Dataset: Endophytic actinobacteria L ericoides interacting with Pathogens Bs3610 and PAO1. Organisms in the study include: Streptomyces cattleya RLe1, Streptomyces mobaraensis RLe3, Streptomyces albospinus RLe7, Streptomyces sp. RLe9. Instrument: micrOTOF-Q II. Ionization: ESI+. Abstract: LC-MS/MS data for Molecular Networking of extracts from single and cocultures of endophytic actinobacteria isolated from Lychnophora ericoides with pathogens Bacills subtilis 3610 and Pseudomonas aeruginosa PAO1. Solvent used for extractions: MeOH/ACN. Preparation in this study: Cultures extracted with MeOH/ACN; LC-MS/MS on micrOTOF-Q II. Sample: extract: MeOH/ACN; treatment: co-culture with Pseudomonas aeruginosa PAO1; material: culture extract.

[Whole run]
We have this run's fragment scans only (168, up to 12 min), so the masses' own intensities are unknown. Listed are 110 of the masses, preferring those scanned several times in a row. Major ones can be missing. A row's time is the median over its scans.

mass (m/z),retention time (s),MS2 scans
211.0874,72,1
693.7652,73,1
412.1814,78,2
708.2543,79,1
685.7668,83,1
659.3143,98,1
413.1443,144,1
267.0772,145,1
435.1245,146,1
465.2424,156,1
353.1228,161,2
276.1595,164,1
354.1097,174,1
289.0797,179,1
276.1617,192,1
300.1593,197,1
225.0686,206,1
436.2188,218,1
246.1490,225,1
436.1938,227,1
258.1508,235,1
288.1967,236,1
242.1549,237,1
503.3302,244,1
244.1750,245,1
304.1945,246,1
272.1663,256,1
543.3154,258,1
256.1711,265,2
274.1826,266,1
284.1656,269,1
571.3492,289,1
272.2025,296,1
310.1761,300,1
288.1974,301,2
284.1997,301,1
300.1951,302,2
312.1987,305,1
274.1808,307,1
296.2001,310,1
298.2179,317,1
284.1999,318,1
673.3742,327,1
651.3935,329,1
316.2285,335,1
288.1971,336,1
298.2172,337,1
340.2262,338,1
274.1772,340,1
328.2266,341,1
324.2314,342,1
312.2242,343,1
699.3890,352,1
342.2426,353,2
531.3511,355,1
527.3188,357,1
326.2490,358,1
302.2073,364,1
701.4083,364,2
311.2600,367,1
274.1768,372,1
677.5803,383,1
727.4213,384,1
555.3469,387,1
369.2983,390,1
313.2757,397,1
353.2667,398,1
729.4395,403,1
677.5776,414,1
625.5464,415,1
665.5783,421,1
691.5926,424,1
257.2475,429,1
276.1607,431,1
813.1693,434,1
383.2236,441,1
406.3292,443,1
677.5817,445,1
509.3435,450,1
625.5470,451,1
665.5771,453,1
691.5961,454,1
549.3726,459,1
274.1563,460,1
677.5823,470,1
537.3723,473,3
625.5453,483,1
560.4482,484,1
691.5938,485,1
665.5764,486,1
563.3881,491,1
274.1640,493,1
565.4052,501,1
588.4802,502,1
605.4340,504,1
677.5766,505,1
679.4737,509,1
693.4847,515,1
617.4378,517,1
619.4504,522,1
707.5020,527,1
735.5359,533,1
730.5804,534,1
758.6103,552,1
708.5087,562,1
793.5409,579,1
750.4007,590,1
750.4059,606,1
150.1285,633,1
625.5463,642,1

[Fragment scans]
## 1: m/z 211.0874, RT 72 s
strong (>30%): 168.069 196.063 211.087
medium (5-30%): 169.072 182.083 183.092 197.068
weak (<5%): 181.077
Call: Putatively Pyocyanin (C13H10N2O, [M+H]+): Cn1c2cccc(=O)c-2nc2ccccc21.
Peak formulas, by exact mass: 181.077 = C12H9N2+ (CH2O lost); 183.092 = C12H11N2+ (CO lost); 211.087 = C13H11N2O+ (precursor)

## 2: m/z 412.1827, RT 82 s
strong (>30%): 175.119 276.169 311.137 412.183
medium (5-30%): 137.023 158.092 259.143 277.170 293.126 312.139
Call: C17H26N5O7+; most likely C17H25N5O7 as [M+H]+. No structure assigned. Estimated probability 0.97.
Chance of each structure for C17H25N5O7 [M+H]+: 0.47 Benarthin, CC(O)C(NC(=O)C(CCCNC(=N)N)NC(=O)c1cccc(O)c1O)C(=O)O; 0.53 none of these
Peak formulas, by exact mass: 158.092 = C6H12N3O2+; 175.119 = C6H15N4O2+; 276.169 = C10H22N5O4+ (C7H4O3 lost); 293.126 = C13H17N4O4+ (C4H9NO3 lost); 311.137 = C13H19N4O5+ (C4H7NO2 lost); 412.183 = C17H26N5O7+ (precursor)

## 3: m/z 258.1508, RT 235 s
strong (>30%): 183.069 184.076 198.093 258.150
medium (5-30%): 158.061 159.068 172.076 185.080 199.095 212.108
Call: Formula only (level 4): C16H19NO2, [M+H]+.
Peak formulas, by exact mass: 158.061 = C10H8NO+ (C6H12O lost); 172.076 = C11H10NO+ (C5H10O lost); 184.076 = C12H10NO+ (C4H10O lost); 198.093 = C13H12NO+ (C3H8O lost); 212.108 = C14H14NO+ (C2H6O lost); 258.150 = C16H20NO2+ (precursor)

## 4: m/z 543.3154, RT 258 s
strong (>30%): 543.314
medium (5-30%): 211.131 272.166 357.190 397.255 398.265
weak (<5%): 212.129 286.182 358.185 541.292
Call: C26H48NaO10+; most likely C26H48O10 as [M+Na]+. No structure assigned. Estimated probability 0.97.
Peak formulas, by exact mass: 211.131 = C10H20NaO3+; 397.255 = C20H38NaO6+ (C6H10O4 lost); 543.314 = C26H48NaO10+ (precursor)

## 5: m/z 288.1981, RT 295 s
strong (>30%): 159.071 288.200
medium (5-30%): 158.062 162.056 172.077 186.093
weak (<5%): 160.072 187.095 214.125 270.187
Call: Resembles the [M+H]+ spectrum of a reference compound (CCCCCCCCCc1c(C)c(O)c2ccccc2[n+]1[O-], m/z 302.2115); the precursor differs by -CH2. Likely C18H25NO2, observed as [M+H]+. Suggests one CH2 fewer (demethylated form or lower homolog). The link is tentative.
Peak formulas, by exact mass: 158.062 = C10H8NO+ (C8H18O lost); 162.056 = C9H8NO2+ (C9H18 lost); 172.077 = C11H10NO+ (C7H16O lost); 186.093 = C12H12NO+ (C6H14O lost); 214.125 = C14H16NO+ (C4H10O lost); 270.187 = C18H24NO+ (H2O lost); 288.200 = C18H26NO2+ (precursor)

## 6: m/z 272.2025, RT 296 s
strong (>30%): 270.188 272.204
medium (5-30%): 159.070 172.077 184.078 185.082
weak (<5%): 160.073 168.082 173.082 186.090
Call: Tentatively 2-Nonylquinolin-4(1h)-One, CCCCCCCCCc1cc(=O)c2ccccc2[nH]1 (C18H25NO, [M+H]+).

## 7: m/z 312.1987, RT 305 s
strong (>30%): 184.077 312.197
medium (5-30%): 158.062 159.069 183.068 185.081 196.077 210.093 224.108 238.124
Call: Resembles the [M+H]+ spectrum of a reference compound (CCCCCC=CCc1c(C)c(O)c2ccccc2[n+]1[O-], m/z 286.1802); the precursor differs by +C2H2. Formula C20H25NO2, [M+H]+. Probably C2H2 more (two carbons and a double bond); the site is not known. The scaffold is a hypothesis.
Peak formulas, by exact mass: 158.062 = C10H8NO+ (C10H18O lost); 184.077 = C12H10NO+ (C8H16O lost); 196.077 = C13H10NO+ (C7H16O lost); 210.093 = C14H12NO+ (C6H14O lost); 224.108 = C15H14NO+ (C5H12O lost); 238.124 = C16H16NO+ (C4H10O lost); 312.197 = C20H26NO2+ (precursor)

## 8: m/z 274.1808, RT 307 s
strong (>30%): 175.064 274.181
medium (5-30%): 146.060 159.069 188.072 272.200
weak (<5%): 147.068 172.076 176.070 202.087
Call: C17H24NO2+; most likely C17H23NO2 as [M+H]+. No structure assigned. Estimated probability 0.99.
Chance of each structure for C17H23NO2 [M+H]+: 0.11 1-hydroxy-2-octylquinolin-4-one, CCCCCCCCc1cc(=O)c2ccccc2n1O; 0.11 3-hydroxy-2-octyl-1H-quinolin-4-one, CCCCCCCCc1nc2ccccc2c(O)c1O (in silico); 0.07 2-heptyl-1-methoxy-4(1H)-quinolinone, CCCCCCCc1cc(=O)c2ccccc2n1OC; 0.03 CCCCCCCc1[nH]c2ccccc2c(=O)c1OC (in silico); 0.68 none of these
Peak formulas, by exact mass: 146.060 = C9H8NO+ (C8H16O lost); 172.076 = C11H10NO+ (C6H14O lost); 188.072 = C11H10NO2+ (C6H14 lost); 202.087 = C12H12NO2+ (C5H12 lost); 274.181 = C17H24NO2+ (precursor)

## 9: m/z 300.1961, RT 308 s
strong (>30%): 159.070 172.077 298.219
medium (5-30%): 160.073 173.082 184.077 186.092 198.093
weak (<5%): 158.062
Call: C19H26NO2+; most likely C19H25NO2 as [M+H]+. No structure assigned.

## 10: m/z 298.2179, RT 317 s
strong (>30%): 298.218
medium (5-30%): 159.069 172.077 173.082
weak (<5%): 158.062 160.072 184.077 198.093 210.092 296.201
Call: [M+H]+ of C20H27NO; a weak lead is CCCCCCCCC=CCc1cc(=O)c2ccccc2[nH]1 or something close to it. Estimated probability 0.53. Likely class: Quinolines and derivatives.
Peak formulas, by exact mass: 158.062 = C10H8NO+ (C10H20 lost); 172.077 = C11H10NO+ (C9H18 lost); 184.077 = C12H10NO+ (C8H18 lost); 198.093 = C13H12NO+ (C7H16 lost); 298.218 = C20H28NO+ (precursor)

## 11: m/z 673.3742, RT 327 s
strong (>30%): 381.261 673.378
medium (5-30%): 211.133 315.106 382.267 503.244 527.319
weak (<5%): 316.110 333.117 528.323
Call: [M+Na]+ of C32H58O13; a weak lead is Rha-Rha-C10-C10, CCCCCCCC(CC(=O)O)OC(=O)CC(CCCCCCC)OC1OC(C)C(O)C(O)C1OC1OC(C)C(O)C(O)C1O or something close to it. Estimated probability 0.67.
Peak formulas, by exact mass: 503.244 = C22H40NaO11+ (C10H18O2 lost); 527.319 = C26H48NaO9+ (C6H10O4 lost); 673.378 = C32H58NaO13+ (precursor)

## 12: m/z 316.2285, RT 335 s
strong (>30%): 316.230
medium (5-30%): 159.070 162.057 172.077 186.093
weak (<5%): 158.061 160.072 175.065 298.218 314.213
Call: C20H30NO2+; most likely C20H29NO2 as [M+H]+. No structure assigned. Estimated probability 1.00.
Chance of each structure for C20H29NO2 [M+H]+: 0.13 CCCCCCCCCCCc1cc(O)c2ccccc2[n+]1[O-] (in silico); 0.87 none of these
Peak formulas, by exact mass: 158.061 = C10H8NO+ (C10H22O lost); 162.057 = C9H8NO2+ (C11H22 lost); 172.077 = C11H10NO+ (C9H20O lost); 186.093 = C12H12NO+ (C8H18O lost); 298.218 = C20H28NO+ (H2O lost); 316.230 = C20H30NO2+ (precursor)

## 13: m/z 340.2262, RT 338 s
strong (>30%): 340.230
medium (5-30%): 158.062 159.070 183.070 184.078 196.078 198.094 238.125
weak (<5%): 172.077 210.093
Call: C22H30NO2+; most likely C22H29NO2 as [M+H]+. No structure assigned. Estimated probability 0.71.
Peak formulas, by exact mass: 158.062 = C10H8NO+ (C12H22O lost); 172.077 = C11H10NO+ (C11H20O lost); 184.078 = C12H10NO+ (C10H20O lost); 196.078 = C13H10NO+ (C9H20O lost); 198.094 = C13H12NO+ (C9H18O lost); 210.093 = C14H12NO+ (C8H18O lost); 238.125 = C16H16NO+ (C6H14O lost); 340.230 = C22H30NO2+ (precursor)

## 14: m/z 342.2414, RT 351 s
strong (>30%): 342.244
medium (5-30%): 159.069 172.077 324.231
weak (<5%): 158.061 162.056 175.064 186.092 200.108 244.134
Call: C22H32NO2+; most likely C22H31NO2 as [M+H]+. No structure assigned. Estimated probability 0.98.
Peak formulas, by exact mass: 158.061 = C10H8NO+ (C12H24O lost); 162.056 = C9H8NO2+ (C13H24 lost); 172.077 = C11H10NO+ (C11H22O lost); 186.092 = C12H12NO+ (C10H20O lost); 200.108 = C13H14NO+ (C9H18O lost); 244.134 = C15H18NO2+ (C7H14 lost); 324.231 = C22H30NO+ (H2O lost); 342.244 = C22H32NO2+ (precursor)

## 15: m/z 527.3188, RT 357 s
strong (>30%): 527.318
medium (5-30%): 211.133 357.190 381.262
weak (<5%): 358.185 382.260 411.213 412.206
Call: [M+Na]+ of C26H48O9; probably Rha-C10-C10, CCCCCCCC(CC(=O)O)OC(=O)CC(CCCCCCC)OC1OC(C)C(O)C(O)C1O or a near isomer. Estimated probability 0.78.
Peak formulas, by exact mass: 381.262 = C20H38NaO5+ (C6H10O4 lost); 527.318 = C26H48NaO9+ (precursor)

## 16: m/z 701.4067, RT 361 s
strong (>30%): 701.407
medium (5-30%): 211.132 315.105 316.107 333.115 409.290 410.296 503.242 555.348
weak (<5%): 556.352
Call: [M+Na]+ of C34H62O13; a weak lead is CCCCCCCCCC(CC(=O)O)OC(=O)CC(CCCCCCC)OC1OC(C)C(O)C(O)C1OC1OC(C)C(O)C(O)C1O or something close to it. Estimated probability 0.52.
Chance of each structure for C34H62O13 [M+Na]+: 0.38 CCCCCCCCCC(CC(=O)O)OC(=O)CC(CCCCCCC)OC1OC(C)C(O)C(O)C1OC1OC(C)C(O)C(O)C1O; 0.62 none of these
Peak formulas, by exact mass: 409.290 = C22H42NaO5+; 555.348 = C28H52NaO9+ (C6H10O4 lost); 701.407 = C34H62NaO13+ (precursor)

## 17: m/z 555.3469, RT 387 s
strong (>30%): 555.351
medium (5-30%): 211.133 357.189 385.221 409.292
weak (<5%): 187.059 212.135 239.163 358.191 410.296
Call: [M+Na]+ of C28H52O9; a weak lead is CCCCCCCCCC(CC(=O)O)OC(=O)CC(CCCCCCC)OC1OC(C)C(O)C(O)C1O or something close to it. Estimated probability 0.52.
Chance of each structure for C28H52O9 [M+Na]+: 0.40 CCCCCCCCCC(CC(=O)O)OC(=O)CC(CCCCCCC)OC1OC(C)C(O)C(O)C1O; 0.15 CCCCCCCCCC(CC(=O)OC(CCCCCCC)CC(=O)O)OC1OC(C)C(O)C(O)C1O; 0.45 none of these
Peak formulas, by exact mass: 187.059 = C6H12NaO5+; 409.292 = C22H42NaO5+ (C6H10O4 lost); 555.351 = C28H52NaO9+ (precursor)

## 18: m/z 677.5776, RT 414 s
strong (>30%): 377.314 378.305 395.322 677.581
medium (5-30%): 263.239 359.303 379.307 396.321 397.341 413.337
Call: [M+H]+ of C41H76N2O5; a weak lead is CCCCCCCCC=CCCCCCCCC(=O)OC(C=CCCCCCCCC)CCCCCCC(=O)NC(CCCN)C(=O)O or something close to it. Estimated probability 0.52.
Chance of each structure for C41H76N2O5 [M+H]+: 0.24 CCCCCCCCC=CCCCCCCCC(=O)OC(C=CCCCCCCCC)CCCCCCC(=O)NC(CCCN)C(=O)O; 0.76 none of these
Peak formulas, by exact mass: 263.239 = C18H31O+; 378.305 = C23H40NO3+; 395.322 = C24H43O4+; 397.341 = C23H45N2O3+; 413.337 = C23H45N2O4+; 677.581 = C41H77N2O5+ (precursor)

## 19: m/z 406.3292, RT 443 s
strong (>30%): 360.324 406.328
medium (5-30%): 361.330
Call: [M+Na]+ of C23H45NO3; a weak lead is 4-hydroxy-1-octadecylpyrrolidine-2-carboxylic acid, CCCCCCCCCCCCCCCCCCN1CC(O)CC1C(=O)O or something close to it. Estimated probability 0.59.
Peak formulas, by exact mass: 360.324 = C22H43NNaO+ (CH2O2 lost); 406.328 = C23H45NNaO3+ (precursor)

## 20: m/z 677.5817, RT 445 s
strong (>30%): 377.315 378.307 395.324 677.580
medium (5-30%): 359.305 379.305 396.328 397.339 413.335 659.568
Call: [M+H]+ of C41H76N2O5; a weak lead is CCCCCCCCC=CCCCCCCCC(=O)OC(C=CCCCCCCCC)CCCCCCC(=O)NC(CCCN)C(=O)O or something close to it. Estimated probability 0.52.
Chance of each structure for C41H76N2O5 [M+H]+: 0.28 CCCCCCCCC=CCCCCCCCC(=O)OC(C=CCCCCCCCC)CCCCCCC(=O)NC(CCCN)C(=O)O; 0.72 none of these
Peak formulas, by exact mass: 378.307 = C23H40NO3+; 395.324 = C23H43N2O3+; 413.335 = C23H45N2O4+; 659.568 = C41H75N2O4+ (H2O lost); 677.580 = C41H77N2O5+ (precursor)

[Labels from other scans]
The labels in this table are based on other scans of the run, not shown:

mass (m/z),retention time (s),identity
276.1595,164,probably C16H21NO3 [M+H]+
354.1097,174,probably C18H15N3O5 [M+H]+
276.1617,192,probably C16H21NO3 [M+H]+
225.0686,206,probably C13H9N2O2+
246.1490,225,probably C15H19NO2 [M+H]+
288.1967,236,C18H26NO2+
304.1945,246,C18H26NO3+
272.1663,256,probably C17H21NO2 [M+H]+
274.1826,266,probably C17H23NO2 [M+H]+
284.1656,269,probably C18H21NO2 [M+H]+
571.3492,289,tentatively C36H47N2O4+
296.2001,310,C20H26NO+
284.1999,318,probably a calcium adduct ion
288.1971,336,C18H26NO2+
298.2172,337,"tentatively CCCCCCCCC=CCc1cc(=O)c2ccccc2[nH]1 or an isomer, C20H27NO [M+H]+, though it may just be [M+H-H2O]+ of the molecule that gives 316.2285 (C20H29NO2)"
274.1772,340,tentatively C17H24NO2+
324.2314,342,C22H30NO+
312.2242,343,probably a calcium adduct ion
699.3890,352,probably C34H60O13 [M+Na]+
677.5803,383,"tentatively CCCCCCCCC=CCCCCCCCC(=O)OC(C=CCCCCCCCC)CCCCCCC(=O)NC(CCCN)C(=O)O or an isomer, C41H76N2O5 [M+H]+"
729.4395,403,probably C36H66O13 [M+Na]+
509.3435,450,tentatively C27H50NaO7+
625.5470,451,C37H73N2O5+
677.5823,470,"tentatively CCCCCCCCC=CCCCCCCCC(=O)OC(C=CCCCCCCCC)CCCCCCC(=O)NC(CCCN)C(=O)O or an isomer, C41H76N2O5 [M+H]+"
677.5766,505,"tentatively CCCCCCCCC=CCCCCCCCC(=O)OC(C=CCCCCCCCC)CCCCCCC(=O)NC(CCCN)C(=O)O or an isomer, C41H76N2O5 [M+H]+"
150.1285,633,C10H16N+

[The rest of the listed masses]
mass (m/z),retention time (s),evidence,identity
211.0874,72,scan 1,"putatively Pyocyanin, C13H10N2O [M+H]+"
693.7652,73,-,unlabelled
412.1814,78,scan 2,probably C17H25N5O7 [M+H]+
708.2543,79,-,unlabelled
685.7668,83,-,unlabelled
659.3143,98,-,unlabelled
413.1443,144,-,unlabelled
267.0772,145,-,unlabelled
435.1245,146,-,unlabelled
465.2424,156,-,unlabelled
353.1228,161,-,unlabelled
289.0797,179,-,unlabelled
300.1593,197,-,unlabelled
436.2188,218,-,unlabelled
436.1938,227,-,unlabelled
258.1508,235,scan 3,probably C16H19NO2 [M+H]+
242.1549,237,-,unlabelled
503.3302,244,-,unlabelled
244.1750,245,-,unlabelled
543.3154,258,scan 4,probably C26H48O10 [M+Na]+
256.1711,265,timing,probably [M+H-H2O]+ of the molecule that gives 274.1826 (C17H23NO2)
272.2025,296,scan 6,"tentatively 2-Nonylquinolin-4(1h)-One, C18H25NO [M+H]+"
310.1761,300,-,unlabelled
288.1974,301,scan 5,probably C18H25NO2 [M+H]+
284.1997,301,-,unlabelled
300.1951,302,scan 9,probably C19H25NO2 [M+H]+
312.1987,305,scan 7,probably C20H25NO2 [M+H]+
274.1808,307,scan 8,probably C17H23NO2 [M+H]+
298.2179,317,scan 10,"tentatively CCCCCCCCC=CCc1cc(=O)c2ccccc2[nH]1 or an isomer, C20H27NO [M+H]+"
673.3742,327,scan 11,"tentatively Rha-Rha-C10-C10 or an isomer, C32H58O13 [M+Na]+"
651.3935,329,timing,probably [M+H]+ of the molecule that gives 673.3742 (tentatively Rha-Rha-C10-C10 or an isomer)
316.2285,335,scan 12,probably C20H29NO2 [M+H]+
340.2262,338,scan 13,probably C22H29NO2 [M+H]+
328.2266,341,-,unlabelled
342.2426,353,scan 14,probably C22H31NO2 [M+H]+
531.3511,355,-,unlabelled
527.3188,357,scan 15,"likely Rha-C10-C10 or an isomer, C26H48O9 [M+Na]+"
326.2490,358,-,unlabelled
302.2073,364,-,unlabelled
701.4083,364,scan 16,"tentatively CCCCCCCCCC(CC(=O)O)OC(=O)CC(CCCCCCC)OC1OC(C)C(O)C(O)C1OC1OC(C)C(O)C(O)C1O or an isomer, C34H62O13 [M+Na]+"
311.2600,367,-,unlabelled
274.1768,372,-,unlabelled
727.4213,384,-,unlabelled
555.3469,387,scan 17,"tentatively CCCCCCCCCC(CC(=O)O)OC(=O)CC(CCCCCCC)OC1OC(C)C(O)C(O)C1O or an isomer, C28H52O9 [M+Na]+"
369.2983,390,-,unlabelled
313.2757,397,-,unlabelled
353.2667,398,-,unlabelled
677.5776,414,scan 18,"tentatively CCCCCCCCC=CCCCCCCCC(=O)OC(C=CCCCCCCCC)CCCCCCC(=O)NC(CCCN)C(=O)O or an isomer, C41H76N2O5 [M+H]+"
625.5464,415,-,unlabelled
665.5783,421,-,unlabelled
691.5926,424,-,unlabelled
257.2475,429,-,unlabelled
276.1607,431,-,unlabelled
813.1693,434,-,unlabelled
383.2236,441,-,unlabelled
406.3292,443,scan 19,"tentatively 4-hydroxy-1-octadecylpyrrolidine-2-carboxylic acid or an isomer, C23H45NO3 [M+Na]+"
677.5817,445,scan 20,"tentatively CCCCCCCCC=CCCCCCCCC(=O)OC(C=CCCCCCCCC)CCCCCCC(=O)NC(CCCN)C(=O)O or an isomer, C41H76N2O5 [M+H]+"
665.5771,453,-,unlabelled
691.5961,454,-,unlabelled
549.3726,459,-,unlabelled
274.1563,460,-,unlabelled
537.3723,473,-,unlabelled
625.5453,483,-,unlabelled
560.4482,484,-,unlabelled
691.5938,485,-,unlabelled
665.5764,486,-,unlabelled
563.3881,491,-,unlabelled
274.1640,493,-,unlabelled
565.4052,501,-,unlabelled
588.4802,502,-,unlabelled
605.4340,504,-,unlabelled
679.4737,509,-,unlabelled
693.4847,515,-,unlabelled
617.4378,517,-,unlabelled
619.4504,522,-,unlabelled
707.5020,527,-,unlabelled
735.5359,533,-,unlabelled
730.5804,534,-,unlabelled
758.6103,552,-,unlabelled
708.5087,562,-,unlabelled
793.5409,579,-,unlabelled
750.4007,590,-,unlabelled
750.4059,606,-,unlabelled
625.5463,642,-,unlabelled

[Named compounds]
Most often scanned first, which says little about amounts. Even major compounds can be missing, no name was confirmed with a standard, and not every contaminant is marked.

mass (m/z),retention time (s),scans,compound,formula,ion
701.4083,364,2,tentatively CCCCCCCCCC(CC(=O)O)OC(=O)CC(CCCCCCC)OC1OC(C)C(O)C(O)C1OC1OC(C)C(O)C(O)C1O or an isomer,C34H62O13,[M+Na]+
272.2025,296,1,tentatively 2-Nonylquinolin-4(1h)-One,C18H25NO,[M+H]+
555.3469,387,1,tentatively CCCCCCCCCC(CC(=O)O)OC(=O)CC(CCCCCCC)OC1OC(C)C(O)C(O)C1O or an isomer,C28H52O9,[M+Na]+
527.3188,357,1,likely Rha-C10-C10 or an isomer,C26H48O9,[M+Na]+
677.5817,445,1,tentatively CCCCCCCCC=CCCCCCCCC(=O)OC(C=CCCCCCCCC)CCCCCCC(=O)NC(CCCN)C(=O)O or an isomer,C41H76N2O5,[M+H]+
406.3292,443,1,tentatively 4-hydroxy-1-octadecylpyrrolidine-2-carboxylic acid or an isomer,C23H45NO3,[M+Na]+
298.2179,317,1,tentatively CCCCCCCCC=CCc1cc(=O)c2ccccc2[nH]1 or an isomer,C20H27NO,[M+H]+
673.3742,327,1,tentatively Rha-Rha-C10-C10 or an isomer,C32H58O13,[M+Na]+
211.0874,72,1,putatively Pyocyanin,C13H10N2O,[M+H]+